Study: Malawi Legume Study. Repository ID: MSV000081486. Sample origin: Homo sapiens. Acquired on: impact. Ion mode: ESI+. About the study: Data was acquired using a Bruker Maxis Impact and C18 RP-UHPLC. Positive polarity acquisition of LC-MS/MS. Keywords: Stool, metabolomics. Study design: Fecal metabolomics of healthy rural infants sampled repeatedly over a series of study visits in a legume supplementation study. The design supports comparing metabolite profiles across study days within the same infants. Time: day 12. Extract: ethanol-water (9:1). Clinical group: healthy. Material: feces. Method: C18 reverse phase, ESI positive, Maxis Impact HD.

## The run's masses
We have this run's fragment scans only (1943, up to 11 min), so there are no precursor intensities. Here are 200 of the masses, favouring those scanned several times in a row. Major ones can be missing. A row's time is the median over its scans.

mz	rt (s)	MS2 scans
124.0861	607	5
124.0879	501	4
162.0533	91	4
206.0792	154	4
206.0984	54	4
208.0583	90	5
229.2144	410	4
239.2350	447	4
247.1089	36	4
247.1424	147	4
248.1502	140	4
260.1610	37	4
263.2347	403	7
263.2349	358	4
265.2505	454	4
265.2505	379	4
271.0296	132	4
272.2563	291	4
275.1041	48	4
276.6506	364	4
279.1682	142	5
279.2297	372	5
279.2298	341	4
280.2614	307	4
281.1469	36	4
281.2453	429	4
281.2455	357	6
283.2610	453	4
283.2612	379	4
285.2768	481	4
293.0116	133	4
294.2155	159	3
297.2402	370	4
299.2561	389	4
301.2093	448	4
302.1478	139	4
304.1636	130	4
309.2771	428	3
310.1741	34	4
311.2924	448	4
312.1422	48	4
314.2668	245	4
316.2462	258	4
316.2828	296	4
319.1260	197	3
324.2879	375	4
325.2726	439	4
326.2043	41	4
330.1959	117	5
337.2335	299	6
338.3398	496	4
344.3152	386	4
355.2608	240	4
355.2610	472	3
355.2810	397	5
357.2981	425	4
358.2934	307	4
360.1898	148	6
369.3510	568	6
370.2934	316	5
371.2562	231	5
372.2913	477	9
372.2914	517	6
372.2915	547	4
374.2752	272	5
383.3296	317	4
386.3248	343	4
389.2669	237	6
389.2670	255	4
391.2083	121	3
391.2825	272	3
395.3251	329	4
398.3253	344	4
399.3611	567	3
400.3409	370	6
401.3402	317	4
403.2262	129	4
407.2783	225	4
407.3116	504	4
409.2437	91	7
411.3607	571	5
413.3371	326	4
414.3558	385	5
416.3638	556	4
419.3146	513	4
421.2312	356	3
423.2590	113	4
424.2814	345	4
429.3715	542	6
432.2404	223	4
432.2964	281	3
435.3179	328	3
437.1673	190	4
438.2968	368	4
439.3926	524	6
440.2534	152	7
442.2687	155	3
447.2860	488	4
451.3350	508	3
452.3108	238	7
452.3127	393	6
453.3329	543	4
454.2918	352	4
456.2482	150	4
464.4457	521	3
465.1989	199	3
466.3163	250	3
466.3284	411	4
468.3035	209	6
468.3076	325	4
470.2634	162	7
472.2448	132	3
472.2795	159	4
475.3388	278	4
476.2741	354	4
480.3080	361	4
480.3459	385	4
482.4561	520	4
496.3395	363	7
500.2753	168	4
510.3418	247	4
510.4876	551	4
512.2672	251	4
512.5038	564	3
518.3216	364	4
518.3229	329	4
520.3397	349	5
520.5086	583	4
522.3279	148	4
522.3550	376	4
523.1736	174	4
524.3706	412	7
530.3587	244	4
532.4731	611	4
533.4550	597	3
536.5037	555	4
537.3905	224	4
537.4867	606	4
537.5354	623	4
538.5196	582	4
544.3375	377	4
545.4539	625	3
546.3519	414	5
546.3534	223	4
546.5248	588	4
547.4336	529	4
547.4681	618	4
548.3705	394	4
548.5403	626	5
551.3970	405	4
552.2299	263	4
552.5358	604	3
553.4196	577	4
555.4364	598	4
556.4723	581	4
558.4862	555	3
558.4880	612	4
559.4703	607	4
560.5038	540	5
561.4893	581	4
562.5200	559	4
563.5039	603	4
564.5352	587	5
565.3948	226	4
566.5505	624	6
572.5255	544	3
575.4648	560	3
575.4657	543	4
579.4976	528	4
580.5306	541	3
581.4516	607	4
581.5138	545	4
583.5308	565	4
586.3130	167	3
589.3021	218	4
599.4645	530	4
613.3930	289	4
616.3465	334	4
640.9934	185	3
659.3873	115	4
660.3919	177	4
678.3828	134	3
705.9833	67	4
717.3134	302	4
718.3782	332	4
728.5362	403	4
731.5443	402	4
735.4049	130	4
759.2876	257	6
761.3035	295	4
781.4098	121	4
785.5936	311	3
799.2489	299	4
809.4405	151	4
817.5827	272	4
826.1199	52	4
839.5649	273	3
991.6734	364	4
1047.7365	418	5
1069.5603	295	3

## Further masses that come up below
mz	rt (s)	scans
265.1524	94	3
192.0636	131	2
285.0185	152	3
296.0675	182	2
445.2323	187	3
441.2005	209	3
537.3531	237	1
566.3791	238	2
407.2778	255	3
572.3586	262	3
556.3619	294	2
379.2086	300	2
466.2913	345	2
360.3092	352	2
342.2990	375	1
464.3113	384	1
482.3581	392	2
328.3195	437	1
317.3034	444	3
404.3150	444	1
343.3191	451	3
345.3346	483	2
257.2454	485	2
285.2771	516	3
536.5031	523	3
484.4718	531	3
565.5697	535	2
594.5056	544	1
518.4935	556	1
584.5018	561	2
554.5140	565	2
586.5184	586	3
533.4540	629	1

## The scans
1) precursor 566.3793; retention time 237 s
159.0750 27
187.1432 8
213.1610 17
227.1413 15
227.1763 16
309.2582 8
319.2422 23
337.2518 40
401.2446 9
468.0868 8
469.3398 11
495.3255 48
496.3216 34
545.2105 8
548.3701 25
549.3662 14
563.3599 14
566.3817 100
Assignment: [M+H]+ of C30H51N3O7; a weak lead is Citrulline-CA, CC(CCC(=O)NC(CCCNC(N)=O)C(=O)O)C1CCC2C3C(O)CC4CC(O)CCC4(C)C3CC(O)C12C or something close to it.
Ranked candidates for C30H51N3O7 [M+H]+:
  Citrulline-CA, CC(CCC(=O)NC(CCCNC(N)=O)C(=O)O)C1CCC2C3C(O)CC4CC(O)CCC4(C)C3CC(O)C12C 34%
  none of these 66%
Annotated peaks:
  566.3817: C30H52N3O7+ precursor
  548.3701: C30H50N3O6+ (H2O lost)
  496.3216: C27H46NO7+ (C3H6N2 lost)
  469.3398: C29H45N2O3+
  309.2582: C23H33+
  227.1413: C16H19O+
  187.1432: C9H19N2O2+
  159.0750: C6H11N2O3+

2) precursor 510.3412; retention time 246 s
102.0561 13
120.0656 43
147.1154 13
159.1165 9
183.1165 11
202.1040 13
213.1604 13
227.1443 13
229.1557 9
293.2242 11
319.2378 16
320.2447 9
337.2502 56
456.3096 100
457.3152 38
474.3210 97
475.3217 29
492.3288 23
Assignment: Formula C28H47NO7, ion [M+H]+. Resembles Thr-CA (OC(=O)C(NC(=O)CCC(C)C1CCC2C3C(O)CC4CC(O)CCC4(C)C3CC(O)C12C)C(C)O) but not peak for peak; possibly an isomer. Alternative with the same formula: Thr-bMCA (CC(O)C(NC(=O)CCC(C)C1CCC2C3C(O)C(O)C4CC(O)CCC4(C)C3CCC12C)C(=O)O).
Annotated peaks:
  474.3210: C28H44NO5+ (2 H2O lost)
  456.3096: C28H42NO4+ (3 H2O lost)
  229.1557: C16H21O+
  227.1443: C16H19O+
  183.1165: C14H15+
  159.1165: C12H15+
  147.1154: C11H15+
  120.0656: C4H10NO3+
  102.0561: C4H8NO2+

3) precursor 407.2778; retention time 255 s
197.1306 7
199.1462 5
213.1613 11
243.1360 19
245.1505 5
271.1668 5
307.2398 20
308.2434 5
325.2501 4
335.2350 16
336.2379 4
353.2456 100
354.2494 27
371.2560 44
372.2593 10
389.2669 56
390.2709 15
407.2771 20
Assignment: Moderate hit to 3-alpha-7-beta-12-keto, CC(CCC(=O)O)C1CCC2C3C(O)CC4CC(O)CCC4(C)C3CC(=O)C12C; C24H38O5 as [M+H]+. The formula is firmer than the structure. The isomer 7-Ketodeoxycholic acid (CC(CCC(=O)O)C1CCC2C3C(=O)CC4CC(O)CCC4(C)C3CC(O)C12C) fits about as well. Belongs to Lipids and lipid-like molecules / Steroids and steroid derivatives.
Annotated peaks:
  407.2771: C24H39O5+ precursor
  389.2669: C24H37O4+ (H2O lost)
  371.2560: C24H35O3+ (2 H2O lost)
  353.2456: C24H33O2+ (3 H2O lost)
  335.2350: C24H31O+
  325.2501: C23H33O+
  307.2398: C23H31+
  245.1505: C16H21O2+
  213.1613: C16H21+
  199.1462: C15H19+
  197.1306: C15H17+

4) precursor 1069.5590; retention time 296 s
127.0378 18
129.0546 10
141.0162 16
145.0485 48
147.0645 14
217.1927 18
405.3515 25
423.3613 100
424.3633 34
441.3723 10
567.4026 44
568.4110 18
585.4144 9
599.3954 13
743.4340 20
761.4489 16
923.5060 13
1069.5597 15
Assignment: [M+H]+ of C54H84O21; a weak lead is Soyasaponin bg, CC1=C(O)C(=O)CC(OC2CC(C)(C)CC3C4=CCC5C6(C)CCC(OC7OC(C(=O)O)C(O)C(O)C7OC7OC(CO)C(O)C(O)C7OC7OC(C)C(O)C(O)C7O)C(C)(CO)C6CCC5(C)C4(C)CCC23C)O1 or something close to it.
Annotated peaks:
  1069.5597: C54H85O21+ precursor
  441.3723: C30H49O2+
  423.3613: C30H47O+
  217.1927: C16H25+
  147.0645: C6H11O4+
  145.0485: C6H9O4+
  141.0162: C6H5O4+
  129.0546: C6H9O3+
  127.0378: C6H7O3+

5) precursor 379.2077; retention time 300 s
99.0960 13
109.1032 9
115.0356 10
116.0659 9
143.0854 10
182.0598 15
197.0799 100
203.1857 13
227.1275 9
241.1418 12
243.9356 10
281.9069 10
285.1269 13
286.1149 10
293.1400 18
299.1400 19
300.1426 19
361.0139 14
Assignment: [M+H]+ of C21H30O6; best candidate, uncertain: CCCCCCCCCC(=CC1=C(C)C(=O)C(OC)=C(OC)C1=O)C(=O)O.
Ranked candidates for C21H30O6 [M+H]+:
  CCCCCCCCCC(=CC1=C(C)C(=O)C(OC)=C(OC)C1=O)C(=O)O 56%
  none of these 44%
Annotated peaks:
  293.1400: C16H21O5+ (C5H10O lost)
  241.1418: C13H21O4+
  227.1275: C12H19O4+
  197.0799: C10H13O4+
  143.0854: C11H11+

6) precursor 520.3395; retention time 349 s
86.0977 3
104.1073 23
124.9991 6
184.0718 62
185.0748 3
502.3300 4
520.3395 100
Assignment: Fragments are those of a lysophosphatidylcholine. Mass fits LPC 18:2, C26H50NO7P, as [M+H]+. Double-bond position and branching are not determined.
Annotated peaks:
  520.3395: C26H51NO7P+ precursor
  502.3300: C26H49NO6P+ (H2O lost)
  184.0718: C5H15NO4P+
  124.9991: C2H6O4P+
  104.1073: C5H14NO+
  86.0977: C5H12N+

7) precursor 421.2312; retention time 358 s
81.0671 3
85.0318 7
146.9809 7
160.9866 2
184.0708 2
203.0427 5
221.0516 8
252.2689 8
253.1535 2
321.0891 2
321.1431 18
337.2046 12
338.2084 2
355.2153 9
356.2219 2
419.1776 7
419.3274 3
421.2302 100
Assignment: [M+Na]+ of C18H39O7P; a weak lead is Tri(butoxyethyl)phosphate, CCCCOCCOP(=O)(OCCOCCCC)OCCOCCCC or something close to it.

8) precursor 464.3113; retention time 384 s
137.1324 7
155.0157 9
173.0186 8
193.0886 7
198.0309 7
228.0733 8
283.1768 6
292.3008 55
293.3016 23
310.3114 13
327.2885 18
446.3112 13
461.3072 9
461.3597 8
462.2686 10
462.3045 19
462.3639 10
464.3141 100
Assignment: Tentatively the lipid LPE O-18:2 (C23H46NO6P, [M+H]+). This scan alone may not settle the call.
Annotated peaks:
  464.3141: C23H47NO6P+ precursor
  327.2885: C20H39O3+
  310.3114: C20H40NO+
  292.3008: C20H38N+
  173.0186: C3H10O6P+
  137.1324: C10H17+

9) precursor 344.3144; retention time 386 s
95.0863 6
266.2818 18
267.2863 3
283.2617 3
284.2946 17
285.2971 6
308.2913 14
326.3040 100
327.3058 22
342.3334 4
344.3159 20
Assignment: Likely the lipid Cer 20:0;O2 (C20H41NO3, [M+H]+).
Annotated peaks:
  344.3159: C20H42NO3+ precursor
  326.3040: C20H40NO2+ (H2O lost)
  308.2913: C20H38NO+ (2 H2O lost)
  284.2946: C18H38NO+ (C2H4O2 lost)
  266.2818: C18H36N+ (C2H6O3 lost)
  95.0863: C7H11+

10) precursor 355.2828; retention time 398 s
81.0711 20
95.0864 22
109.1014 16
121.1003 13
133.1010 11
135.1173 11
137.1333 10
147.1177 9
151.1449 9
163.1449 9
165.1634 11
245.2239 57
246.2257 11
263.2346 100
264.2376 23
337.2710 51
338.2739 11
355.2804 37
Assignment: MG 18:2, C21H38O4, [M+H]+ (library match). (monoacylglycerol).
Annotated peaks:
  355.2804: C21H39O4+ precursor
  337.2710: C21H37O3+ (H2O lost)
  263.2346: C18H31O+ (C3H8O3 lost)
  245.2239: C18H29+
  165.1634: C12H21+
  147.1177: C11H15+
  137.1333: C10H17+
  135.1173: C10H15+
  133.1010: C10H13+
  121.1003: C9H13+
  109.1014: C8H13+
  95.0864: C7H11+
  81.0711: C6H9+

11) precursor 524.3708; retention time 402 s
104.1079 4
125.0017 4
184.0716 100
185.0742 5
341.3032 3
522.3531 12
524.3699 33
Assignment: LPC 18:0, C26H54NO7P, [M+H]+; lysophosphatidylcholine by its class-specific fragments. Branching and the place of the chain on the backbone are not determined.
Annotated peaks:
  524.3699: C26H55NO7P+ precursor
  184.0716: C5H15NO4P+

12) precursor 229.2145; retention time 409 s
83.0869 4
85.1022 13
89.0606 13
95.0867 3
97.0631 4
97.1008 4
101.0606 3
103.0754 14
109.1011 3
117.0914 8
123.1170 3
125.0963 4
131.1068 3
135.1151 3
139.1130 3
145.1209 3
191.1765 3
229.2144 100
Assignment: Tentative: FA 14:0 (C14H28O2, [M+H]+). The spectrum gives chain length, not branching or attachment site. Class: fatty acid.
Annotated peaks:
  229.2144: C14H29O2+ precursor
  131.1068: C7H15O2+ (C7H14 lost)
  125.0963: C8H13O+
  117.0914: C6H13O2+
  109.1011: C8H13+
  103.0754: C5H11O2+
  101.0606: C5H9O2+
  97.1008: C7H13+
  97.0631: C6H9O+
  95.0867: C7H11+
  85.1022: C6H13+
  83.0869: C6H11+

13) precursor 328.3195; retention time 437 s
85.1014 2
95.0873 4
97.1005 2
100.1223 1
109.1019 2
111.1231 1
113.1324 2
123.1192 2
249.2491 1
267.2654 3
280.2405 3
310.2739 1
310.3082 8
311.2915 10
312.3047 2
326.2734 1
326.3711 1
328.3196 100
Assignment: [M+H]+ of C20H41NO2; a weak lead is NAE 18:0, CCCCCCCCCCCCCCCCCC(=O)NCCO or something close to it. Class: Organonitrogen compounds.
Annotated peaks:
  328.3196: C20H42NO2+ precursor
  311.2915: C20H39O2+ (NH3 lost)
  310.3082: C20H40NO+ (H2O lost)
  267.2654: C18H35O+ (C2H7NO lost)
  113.1324: C8H17+
  109.1019: C8H13+
  97.1005: C7H13+
  85.1014: C6H13+

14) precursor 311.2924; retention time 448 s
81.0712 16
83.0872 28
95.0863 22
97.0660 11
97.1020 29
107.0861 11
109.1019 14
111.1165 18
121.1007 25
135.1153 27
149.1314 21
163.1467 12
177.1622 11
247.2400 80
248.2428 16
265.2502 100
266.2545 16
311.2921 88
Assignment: FA 18:1 ethyl ester, C20H38O2, [M+H]+ (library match). Double-bond position and branching are not determined. Class: fatty acid ester.
Annotated peaks:
  311.2921: C20H39O2+ precursor
  265.2502: C18H33O+ (C2H6O lost)
  247.2400: C18H31+
  163.1467: C12H19+
  149.1314: C11H17+
  135.1153: C10H15+
  121.1007: C9H13+
  111.1165: C8H15+
  109.1019: C8H13+
  107.0861: C8H11+
  97.1020: C7H13+
  97.0660: C6H9O+
  95.0863: C7H11+
  81.0712: C6H9+

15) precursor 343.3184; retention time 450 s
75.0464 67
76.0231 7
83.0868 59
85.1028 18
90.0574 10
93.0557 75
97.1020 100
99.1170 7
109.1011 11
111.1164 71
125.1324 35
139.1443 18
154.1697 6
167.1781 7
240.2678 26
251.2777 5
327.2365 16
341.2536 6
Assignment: Likely the lipid MG O-18:1 (C21H42O3, [M+H]+).
Annotated peaks:
  167.1781: C12H23+
  125.1324: C9H17+
  111.1164: C8H15+
  109.1011: C8H13+
  99.1170: C7H15+
  97.1020: C7H13+
  93.0557: C3H9O3+
  85.1028: C6H13+
  83.0868: C6H11+

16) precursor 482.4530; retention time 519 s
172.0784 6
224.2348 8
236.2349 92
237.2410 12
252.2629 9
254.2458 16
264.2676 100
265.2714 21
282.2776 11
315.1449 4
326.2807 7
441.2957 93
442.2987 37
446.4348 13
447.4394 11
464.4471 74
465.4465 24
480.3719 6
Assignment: Lipid: Cer 30:1;O2 (C30H59NO3, [M+H]+).
Annotated peaks:
  464.4471: C30H58NO2+ (H2O lost)
  446.4348: C30H56NO+ (2 H2O lost)
  282.2776: C18H36NO+
  264.2676: C18H34N+
  254.2458: C16H32NO+
  236.2349: C16H30N+
  224.2348: C15H30N+

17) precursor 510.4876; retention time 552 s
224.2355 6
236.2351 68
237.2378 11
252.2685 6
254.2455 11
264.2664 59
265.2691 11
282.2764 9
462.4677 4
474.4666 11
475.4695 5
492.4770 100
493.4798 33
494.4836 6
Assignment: Fragments are those of a ceramide. Mass fits Cer 32:1;O2, C32H63NO3, as [M+H]+. Sum composition; the individual chains are not resolved.
Annotated peaks:
  492.4770: C32H62NO2+ (H2O lost)
  474.4666: C32H60NO+ (2 H2O lost)
  282.2764: C18H36NO+
  264.2664: C18H34N+
  254.2455: C16H32NO+
  252.2685: C17H34N+
  236.2351: C16H30N+
  224.2355: C15H30N+

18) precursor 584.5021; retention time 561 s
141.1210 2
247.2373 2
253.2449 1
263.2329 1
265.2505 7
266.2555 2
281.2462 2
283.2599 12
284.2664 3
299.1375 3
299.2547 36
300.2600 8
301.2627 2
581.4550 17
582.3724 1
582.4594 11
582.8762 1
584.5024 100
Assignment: Tentatively the lipid Cer 36:3;O2 (C36H67NO3, [M+Na]+). Another ion of the same compound would help confirm this.
Annotated peaks:
  584.5024: C36H67NNaO3+ precursor
  299.2547: C18H35O3+
  283.2599: C18H35O2+
  263.2329: C16H32NaO+

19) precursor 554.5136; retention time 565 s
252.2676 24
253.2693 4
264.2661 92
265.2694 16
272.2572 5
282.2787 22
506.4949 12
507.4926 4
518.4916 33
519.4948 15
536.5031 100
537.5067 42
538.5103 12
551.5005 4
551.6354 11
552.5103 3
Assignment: Level 3: C34H67NO4 | [M+H]+ | Cer 34:1;O3 or isomer. (ceramide).
Annotated peaks:
  536.5031: C34H66NO3+ (H2O lost)
  518.4916: C34H64NO2+ (2 H2O lost)
  506.4949: C33H64NO2+ (CH4O2 lost)
  282.2787: C18H36NO+
  272.2572: C16H34NO2+
  252.2676: C17H34N+

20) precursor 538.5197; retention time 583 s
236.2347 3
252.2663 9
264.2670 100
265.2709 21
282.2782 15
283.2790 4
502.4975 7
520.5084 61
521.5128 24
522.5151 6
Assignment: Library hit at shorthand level: Cer 18:1;O2/16:0 | C34H67NO3 | [M+H]+. Double-bond positions are not determined. Class: ceramide.
Annotated peaks:
  520.5084: C34H66NO2+ (H2O lost)
  502.4975: C34H64NO+ (2 H2O lost)
  282.2782: C18H36NO+
  264.2670: C18H34N+
  252.2663: C17H34N+

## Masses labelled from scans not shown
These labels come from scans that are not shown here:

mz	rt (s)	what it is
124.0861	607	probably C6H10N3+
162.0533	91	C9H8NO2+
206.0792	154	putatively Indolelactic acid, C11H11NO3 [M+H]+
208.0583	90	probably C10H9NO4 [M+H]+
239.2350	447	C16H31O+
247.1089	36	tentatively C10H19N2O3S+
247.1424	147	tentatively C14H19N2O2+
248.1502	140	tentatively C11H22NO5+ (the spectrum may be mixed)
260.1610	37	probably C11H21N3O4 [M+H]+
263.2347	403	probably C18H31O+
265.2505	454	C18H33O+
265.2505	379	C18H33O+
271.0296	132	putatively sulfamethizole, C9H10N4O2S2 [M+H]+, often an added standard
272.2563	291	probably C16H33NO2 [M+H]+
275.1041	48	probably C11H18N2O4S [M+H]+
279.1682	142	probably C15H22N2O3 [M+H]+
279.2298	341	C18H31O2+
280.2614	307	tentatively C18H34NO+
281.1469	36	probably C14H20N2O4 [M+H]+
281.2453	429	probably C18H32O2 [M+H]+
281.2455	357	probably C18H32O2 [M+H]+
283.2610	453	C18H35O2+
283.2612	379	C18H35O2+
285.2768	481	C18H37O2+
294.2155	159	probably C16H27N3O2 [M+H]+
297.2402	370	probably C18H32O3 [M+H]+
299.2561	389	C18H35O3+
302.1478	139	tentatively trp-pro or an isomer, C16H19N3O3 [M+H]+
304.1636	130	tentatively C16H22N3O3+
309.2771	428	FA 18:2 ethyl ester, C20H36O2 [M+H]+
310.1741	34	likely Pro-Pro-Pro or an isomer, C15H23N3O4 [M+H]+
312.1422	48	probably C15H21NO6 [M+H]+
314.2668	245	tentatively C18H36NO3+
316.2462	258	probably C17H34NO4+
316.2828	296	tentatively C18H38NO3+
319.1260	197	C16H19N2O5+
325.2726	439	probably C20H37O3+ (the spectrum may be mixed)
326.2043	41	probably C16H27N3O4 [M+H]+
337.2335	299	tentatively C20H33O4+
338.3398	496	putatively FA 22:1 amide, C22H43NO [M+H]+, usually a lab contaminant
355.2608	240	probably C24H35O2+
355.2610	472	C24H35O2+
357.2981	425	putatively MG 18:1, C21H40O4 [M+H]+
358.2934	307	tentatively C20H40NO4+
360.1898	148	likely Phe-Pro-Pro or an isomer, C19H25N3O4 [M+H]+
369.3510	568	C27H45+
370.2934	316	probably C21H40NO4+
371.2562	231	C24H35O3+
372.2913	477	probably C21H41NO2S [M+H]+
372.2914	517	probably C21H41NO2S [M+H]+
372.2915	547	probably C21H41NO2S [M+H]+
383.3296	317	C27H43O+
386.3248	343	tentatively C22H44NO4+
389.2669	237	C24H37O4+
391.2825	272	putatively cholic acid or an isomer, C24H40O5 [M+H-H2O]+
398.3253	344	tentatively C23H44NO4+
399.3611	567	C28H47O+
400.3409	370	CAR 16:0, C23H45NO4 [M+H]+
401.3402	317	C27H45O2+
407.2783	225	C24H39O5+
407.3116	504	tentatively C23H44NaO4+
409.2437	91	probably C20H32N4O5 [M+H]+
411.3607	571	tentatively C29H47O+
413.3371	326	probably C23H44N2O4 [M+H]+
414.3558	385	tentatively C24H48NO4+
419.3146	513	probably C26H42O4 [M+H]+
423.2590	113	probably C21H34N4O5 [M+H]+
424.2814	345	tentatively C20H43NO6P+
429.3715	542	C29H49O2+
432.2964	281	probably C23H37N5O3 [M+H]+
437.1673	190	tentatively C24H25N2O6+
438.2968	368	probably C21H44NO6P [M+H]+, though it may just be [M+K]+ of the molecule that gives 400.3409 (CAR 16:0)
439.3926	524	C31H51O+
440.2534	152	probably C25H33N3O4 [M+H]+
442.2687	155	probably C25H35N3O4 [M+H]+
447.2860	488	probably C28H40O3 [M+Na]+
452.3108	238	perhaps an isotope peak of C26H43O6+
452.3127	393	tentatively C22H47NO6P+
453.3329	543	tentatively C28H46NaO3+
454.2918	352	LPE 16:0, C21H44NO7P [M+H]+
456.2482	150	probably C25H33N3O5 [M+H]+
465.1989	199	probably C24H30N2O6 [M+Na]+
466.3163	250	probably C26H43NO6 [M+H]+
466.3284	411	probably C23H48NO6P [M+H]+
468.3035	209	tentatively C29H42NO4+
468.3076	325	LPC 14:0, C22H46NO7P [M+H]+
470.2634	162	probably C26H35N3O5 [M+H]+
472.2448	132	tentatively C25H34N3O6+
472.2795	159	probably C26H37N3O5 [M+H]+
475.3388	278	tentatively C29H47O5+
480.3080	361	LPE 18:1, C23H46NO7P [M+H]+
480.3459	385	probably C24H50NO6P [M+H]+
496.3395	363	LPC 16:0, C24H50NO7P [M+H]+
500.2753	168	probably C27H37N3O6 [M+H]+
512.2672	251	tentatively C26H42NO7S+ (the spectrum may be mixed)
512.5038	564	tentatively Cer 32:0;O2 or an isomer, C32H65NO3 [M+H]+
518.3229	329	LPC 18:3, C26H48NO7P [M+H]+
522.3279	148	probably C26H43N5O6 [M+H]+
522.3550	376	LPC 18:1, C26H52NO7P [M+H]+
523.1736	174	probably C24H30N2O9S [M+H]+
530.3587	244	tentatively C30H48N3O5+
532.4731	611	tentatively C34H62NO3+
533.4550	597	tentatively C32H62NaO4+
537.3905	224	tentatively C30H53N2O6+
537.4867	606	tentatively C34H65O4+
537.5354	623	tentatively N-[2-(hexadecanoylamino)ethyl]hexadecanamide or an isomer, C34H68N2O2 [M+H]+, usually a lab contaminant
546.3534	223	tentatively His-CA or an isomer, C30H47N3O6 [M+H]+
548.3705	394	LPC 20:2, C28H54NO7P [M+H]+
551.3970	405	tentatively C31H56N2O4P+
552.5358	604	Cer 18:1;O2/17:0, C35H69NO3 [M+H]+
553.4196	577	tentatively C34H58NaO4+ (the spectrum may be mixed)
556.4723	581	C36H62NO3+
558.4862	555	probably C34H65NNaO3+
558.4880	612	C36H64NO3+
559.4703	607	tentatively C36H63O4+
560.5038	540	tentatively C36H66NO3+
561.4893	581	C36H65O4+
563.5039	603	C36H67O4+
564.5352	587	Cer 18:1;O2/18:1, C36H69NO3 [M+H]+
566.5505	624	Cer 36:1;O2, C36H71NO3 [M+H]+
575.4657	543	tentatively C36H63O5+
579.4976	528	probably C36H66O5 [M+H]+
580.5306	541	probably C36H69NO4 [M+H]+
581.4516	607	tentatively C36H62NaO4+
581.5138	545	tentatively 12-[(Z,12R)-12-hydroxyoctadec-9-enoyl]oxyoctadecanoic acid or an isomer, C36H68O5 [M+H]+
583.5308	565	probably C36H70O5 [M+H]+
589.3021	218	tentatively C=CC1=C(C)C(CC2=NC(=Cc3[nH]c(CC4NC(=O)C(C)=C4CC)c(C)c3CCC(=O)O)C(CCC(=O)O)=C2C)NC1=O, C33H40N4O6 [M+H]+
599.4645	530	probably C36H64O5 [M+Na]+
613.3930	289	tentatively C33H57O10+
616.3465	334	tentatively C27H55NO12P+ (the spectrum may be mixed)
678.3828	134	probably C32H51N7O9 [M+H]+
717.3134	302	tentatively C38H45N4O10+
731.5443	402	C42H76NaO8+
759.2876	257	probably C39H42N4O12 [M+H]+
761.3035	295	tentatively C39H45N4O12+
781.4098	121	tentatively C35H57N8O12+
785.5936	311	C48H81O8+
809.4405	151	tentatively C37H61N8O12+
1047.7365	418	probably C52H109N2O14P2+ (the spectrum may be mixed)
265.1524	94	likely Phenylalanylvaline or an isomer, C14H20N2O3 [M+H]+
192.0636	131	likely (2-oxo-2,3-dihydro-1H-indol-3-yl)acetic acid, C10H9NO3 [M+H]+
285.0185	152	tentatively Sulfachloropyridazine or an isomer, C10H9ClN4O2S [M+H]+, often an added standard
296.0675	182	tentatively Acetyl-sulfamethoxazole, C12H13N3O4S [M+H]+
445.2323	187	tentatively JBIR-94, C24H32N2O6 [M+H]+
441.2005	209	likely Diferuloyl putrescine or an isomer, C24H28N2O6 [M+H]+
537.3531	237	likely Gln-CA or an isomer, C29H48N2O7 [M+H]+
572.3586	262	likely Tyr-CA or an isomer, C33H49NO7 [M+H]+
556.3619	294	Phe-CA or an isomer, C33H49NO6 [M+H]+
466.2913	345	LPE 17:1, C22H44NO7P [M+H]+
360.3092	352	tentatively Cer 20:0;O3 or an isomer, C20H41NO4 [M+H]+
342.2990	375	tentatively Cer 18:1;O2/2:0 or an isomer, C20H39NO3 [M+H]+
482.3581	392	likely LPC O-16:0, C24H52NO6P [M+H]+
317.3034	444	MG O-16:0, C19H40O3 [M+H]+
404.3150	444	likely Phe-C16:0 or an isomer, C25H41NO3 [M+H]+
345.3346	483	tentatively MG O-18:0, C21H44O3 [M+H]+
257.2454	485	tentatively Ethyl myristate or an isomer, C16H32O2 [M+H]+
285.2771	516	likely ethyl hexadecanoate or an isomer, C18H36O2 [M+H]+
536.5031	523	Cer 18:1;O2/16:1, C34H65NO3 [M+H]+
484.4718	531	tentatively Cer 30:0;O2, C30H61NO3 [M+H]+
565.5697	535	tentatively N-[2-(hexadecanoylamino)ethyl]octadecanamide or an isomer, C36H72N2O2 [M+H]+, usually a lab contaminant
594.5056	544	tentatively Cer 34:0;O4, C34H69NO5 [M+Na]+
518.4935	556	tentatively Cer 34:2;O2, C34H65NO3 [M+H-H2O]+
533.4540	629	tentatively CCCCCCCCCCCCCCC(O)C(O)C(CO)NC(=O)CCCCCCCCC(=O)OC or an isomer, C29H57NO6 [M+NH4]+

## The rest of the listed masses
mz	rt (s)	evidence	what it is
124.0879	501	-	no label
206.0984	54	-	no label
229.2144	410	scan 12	tentatively FA 14:0 or an isomer, C14H28O2 [M+H]+
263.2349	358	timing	probably [M+H-H2O]+ of the molecule that gives 281.2455 (C18H32O2)
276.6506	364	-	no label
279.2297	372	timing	probably [M+H-H2O]+ of the molecule that gives 297.2402 (C18H32O3)
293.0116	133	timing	probably [M+Na]+ of the molecule that gives 271.0296 (putatively sulfamethizole), often an added standard
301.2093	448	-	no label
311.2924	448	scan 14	putatively FA 18:1 ethyl ester, C20H38O2 [M+H]+
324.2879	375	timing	probably [M+H-H2O]+ of the molecule that gives 342.2990 (tentatively Cer 18:1;O2/2:0 or an isomer)
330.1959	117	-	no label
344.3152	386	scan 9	likely Cer 20:0;O2, C20H41NO3 [M+H]+
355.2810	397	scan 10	putatively MG 18:2, C21H38O4 [M+H]+
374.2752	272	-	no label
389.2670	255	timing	probably [M+H-H2O]+ of the molecule that gives 407.2778 (tentatively 3-alpha-7-beta-12-keto or an isomer)
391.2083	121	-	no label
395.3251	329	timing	probably [M+H-H2O]+ of the molecule that gives 413.3371 (C23H44N2O4)
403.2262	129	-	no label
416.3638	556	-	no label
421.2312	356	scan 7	tentatively Tri(butoxyethyl)phosphate or an isomer, C18H39O7P [M+Na]+, usually a lab contaminant
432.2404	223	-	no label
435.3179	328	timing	probably [M+Na]+ of the molecule that gives 413.3371 (C23H44N2O4)
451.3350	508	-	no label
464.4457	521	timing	probably [M+H-H2O]+ of the molecule that gives 482.4561 (Cer 30:1;O2)
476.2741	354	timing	probably [M+Na]+ of the molecule that gives 454.2918 (LPE 16:0)
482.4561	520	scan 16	Cer 30:1;O2, C30H59NO3 [M+H]+
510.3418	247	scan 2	tentatively Thr-CA or an isomer, C28H47NO7 [M+H]+
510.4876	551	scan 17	Cer 32:1;O2, C32H63NO3 [M+H]+
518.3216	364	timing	probably [M+Na]+ of the molecule that gives 496.3395 (LPC 16:0)
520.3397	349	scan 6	LPC 18:2, C26H50NO7P [M+H]+
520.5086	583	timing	probably [M+H-H2O]+ of the molecule that gives 538.5196 (putatively Cer 18:1;O2/16:0)
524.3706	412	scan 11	LPC 18:0, C26H54NO7P [M+H]+
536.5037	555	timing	probably [M+H]+ of the molecule that gives 518.4935 (tentatively Cer 34:2;O2)
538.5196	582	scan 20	putatively Cer 18:1;O2/16:0, C34H67NO3 [M+H]+
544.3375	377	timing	probably [M+Na]+ of the molecule that gives 522.3550 (LPC 18:1)
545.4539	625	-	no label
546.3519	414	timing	probably [M+Na]+ of the molecule that gives 524.3706 (LPC 18:0)
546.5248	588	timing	probably [M+H-H2O]+ of the molecule that gives 564.5352 (Cer 18:1;O2/18:1)
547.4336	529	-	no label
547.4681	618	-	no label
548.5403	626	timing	probably [M+H-H2O]+ of the molecule that gives 566.5505 (Cer 36:1;O2)
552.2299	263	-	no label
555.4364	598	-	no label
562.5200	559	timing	probably [M+H]+ of the molecule that gives 584.5018 (tentatively Cer 36:3;O2)
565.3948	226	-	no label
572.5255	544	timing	probably [M+H]+ of the molecule that gives 594.5056 (tentatively Cer 34:0;O4)
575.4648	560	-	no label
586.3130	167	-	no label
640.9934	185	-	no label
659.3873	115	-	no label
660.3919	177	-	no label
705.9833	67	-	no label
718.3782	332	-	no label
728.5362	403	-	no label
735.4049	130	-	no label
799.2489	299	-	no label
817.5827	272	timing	probably [2M+H]+ of the molecule that gives 391.2825 (putatively cholic acid or an isomer)
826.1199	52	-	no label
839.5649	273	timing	probably [2M+Na]+ of the molecule that gives 391.2825 (putatively cholic acid or an isomer)
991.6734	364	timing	probably [2M+H]+ of the molecule that gives 496.3395 (LPC 16:0)
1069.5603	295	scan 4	tentatively Soyasaponin bg or an isomer, C54H84O21 [M+H]+
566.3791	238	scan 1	tentatively Citrulline-CA or an isomer, C30H51N3O7 [M+H]+
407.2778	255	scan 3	tentatively 3-alpha-7-beta-12-keto or an isomer, C24H38O5 [M+H]+
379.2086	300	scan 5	tentatively CCCCCCCCCC(=CC1=C(C)C(=O)C(OC)=C(OC)C1=O)C(=O)O, C21H30O6 [M+H]+
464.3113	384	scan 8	tentatively LPE O-18:2, C23H46NO6P [M+H]+
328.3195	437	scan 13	tentatively NAE 18:0 or an isomer, C20H41NO2 [M+H]+
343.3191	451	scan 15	likely MG O-18:1, C21H42O3 [M+H]+
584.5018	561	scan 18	tentatively Cer 36:3;O2, C36H67NO3 [M+Na]+
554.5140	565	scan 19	tentatively Cer 34:1;O3 or an isomer, C34H67NO4 [M+H]+
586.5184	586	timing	probably [M+Na]+ of the molecule that gives 564.5352 (Cer 18:1;O2/18:1)

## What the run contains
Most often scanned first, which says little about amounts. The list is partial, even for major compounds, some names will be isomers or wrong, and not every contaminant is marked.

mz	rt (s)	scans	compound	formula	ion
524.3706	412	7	LPC 18:0	C26H54NO7P	[M+H]+
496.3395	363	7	LPC 16:0	C24H50NO7P	[M+H]+
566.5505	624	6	Cer 36:1;O2	C36H71NO3	[M+H]+
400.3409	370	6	CAR 16:0	C23H45NO4	[M+H]+
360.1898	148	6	likely Phe-Pro-Pro or an isomer	C19H25N3O4	[M+H]+
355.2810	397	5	putatively MG 18:2	C21H38O4	[M+H]+
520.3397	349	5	LPC 18:2	C26H50NO7P	[M+H]+
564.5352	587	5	Cer 18:1;O2/18:1	C36H69NO3	[M+H]+
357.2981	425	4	putatively MG 18:1	C21H40O4	[M+H]+
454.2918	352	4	LPE 16:0	C21H44NO7P	[M+H]+
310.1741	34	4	likely Pro-Pro-Pro or an isomer	C15H23N3O4	[M+H]+
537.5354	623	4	tentatively N-[2-(hexadecanoylamino)ethyl]hexadecanamide or an isomer, usually a lab contaminant	C34H68N2O2	[M+H]+
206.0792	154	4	putatively Indolelactic acid	C11H11NO3	[M+H]+
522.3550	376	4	LPC 18:1	C26H52NO7P	[M+H]+
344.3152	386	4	likely Cer 20:0;O2	C20H41NO3	[M+H]+
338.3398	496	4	putatively FA 22:1 amide, usually a lab contaminant	C22H43NO	[M+H]+
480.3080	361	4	LPE 18:1	C23H46NO7P	[M+H]+
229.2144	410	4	tentatively FA 14:0 or an isomer	C14H28O2	[M+H]+
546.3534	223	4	tentatively His-CA or an isomer	C30H47N3O6	[M+H]+
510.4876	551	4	Cer 32:1;O2	C32H63NO3	[M+H]+
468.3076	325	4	LPC 14:0	C22H46NO7P	[M+H]+
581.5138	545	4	tentatively 12-[(Z,12R)-12-hydroxyoctadec-9-enoyl]oxyoctadecanoic acid or an isomer	C36H68O5	[M+H]+
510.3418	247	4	tentatively Thr-CA or an isomer	C28H47NO7	[M+H]+
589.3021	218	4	tentatively C=CC1=C(C)C(CC2=NC(=Cc3[nH]c(CC4NC(=O)C(C)=C4CC)c(C)c3CCC(=O)O)C(CCC(=O)O)=C2C)NC1=O	C33H40N4O6	[M+H]+
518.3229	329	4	LPC 18:3	C26H48NO7P	[M+H]+
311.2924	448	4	putatively FA 18:1 ethyl ester	C20H38O2	[M+H]+
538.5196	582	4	putatively Cer 18:1;O2/16:0	C34H67NO3	[M+H]+
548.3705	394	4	LPC 20:2	C28H54NO7P	[M+H]+
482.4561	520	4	Cer 30:1;O2	C30H59NO3	[M+H]+
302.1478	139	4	tentatively trp-pro or an isomer	C16H19N3O3	[M+H]+
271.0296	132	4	putatively sulfamethizole, often an added standard	C9H10N4O2S2	[M+H]+
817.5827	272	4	putatively cholic acid or an isomer	C24H40O5	probably [2M+H]+
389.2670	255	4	tentatively 3-alpha-7-beta-12-keto or an isomer	C24H38O5	probably [M+H-H2O]+
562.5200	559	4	tentatively Cer 36:3;O2	C36H67NO3	probably [M+H]+
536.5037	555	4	tentatively Cer 34:2;O2	C34H65NO3	probably [M+H]+
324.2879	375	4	tentatively Cer 18:1;O2/2:0 or an isomer	C20H39NO3	probably [M+H-H2O]+
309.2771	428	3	FA 18:2 ethyl ester	C20H36O2	[M+H]+
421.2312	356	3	tentatively Tri(butoxyethyl)phosphate or an isomer, usually a lab contaminant	C18H39O7P	[M+Na]+
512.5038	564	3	tentatively Cer 32:0;O2 or an isomer	C32H65NO3	[M+H]+
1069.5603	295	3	tentatively Soyasaponin bg or an isomer	C54H84O21	[M+H]+
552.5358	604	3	Cer 18:1;O2/17:0	C35H69NO3	[M+H]+
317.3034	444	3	MG O-16:0	C19H40O3	[M+H]+
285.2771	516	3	likely ethyl hexadecanoate or an isomer	C18H36O2	[M+H]+
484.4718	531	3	tentatively Cer 30:0;O2	C30H61NO3	[M+H]+
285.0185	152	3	tentatively Sulfachloropyridazine or an isomer, often an added standard	C10H9ClN4O2S	[M+H]+
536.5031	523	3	Cer 18:1;O2/16:1	C34H65NO3	[M+H]+
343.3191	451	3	likely MG O-18:1	C21H42O3	[M+H]+
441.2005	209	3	likely Diferuloyl putrescine or an isomer	C24H28N2O6	[M+H]+
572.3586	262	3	likely Tyr-CA or an isomer	C33H49NO7	[M+H]+
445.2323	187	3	tentatively JBIR-94	C24H32N2O6	[M+H]+
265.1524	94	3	likely Phenylalanylvaline or an isomer	C14H20N2O3	[M+H]+
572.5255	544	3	tentatively Cer 34:0;O4	C34H69NO5	probably [M+H]+
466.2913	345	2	LPE 17:1	C22H44NO7P	[M+H]+
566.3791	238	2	tentatively Citrulline-CA or an isomer	C30H51N3O7	[M+H]+
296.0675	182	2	tentatively Acetyl-sulfamethoxazole	C12H13N3O4S	[M+H]+
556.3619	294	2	Phe-CA or an isomer	C33H49NO6	[M+H]+
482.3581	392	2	likely LPC O-16:0	C24H52NO6P	[M+H]+
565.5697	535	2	tentatively N-[2-(hexadecanoylamino)ethyl]octadecanamide or an isomer, usually a lab contaminant	C36H72N2O2	[M+H]+
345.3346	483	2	tentatively MG O-18:0	C21H44O3	[M+H]+
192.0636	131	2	likely (2-oxo-2,3-dihydro-1H-indol-3-yl)acetic acid	C10H9NO3	[M+H]+
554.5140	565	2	tentatively Cer 34:1;O3 or an isomer	C34H67NO4	[M+H]+
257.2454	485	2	tentatively Ethyl myristate or an isomer	C16H32O2	[M+H]+
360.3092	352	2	tentatively Cer 20:0;O3 or an isomer	C20H41NO4	[M+H]+
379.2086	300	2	tentatively CCCCCCCCCC(=CC1=C(C)C(=O)C(OC)=C(OC)C1=O)C(=O)O	C21H30O6	[M+H]+
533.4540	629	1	tentatively CCCCCCCCCCCCCCC(O)C(O)C(CO)NC(=O)CCCCCCCCC(=O)OC or an isomer	C29H57NO6	[M+NH4]+
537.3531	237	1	likely Gln-CA or an isomer	C29H48N2O7	[M+H]+
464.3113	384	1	tentatively LPE O-18:2	C23H46NO6P	[M+H]+
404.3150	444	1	likely Phe-C16:0 or an isomer	C25H41NO3	[M+H]+
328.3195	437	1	tentatively NAE 18:0 or an isomer	C20H41NO2	[M+H]+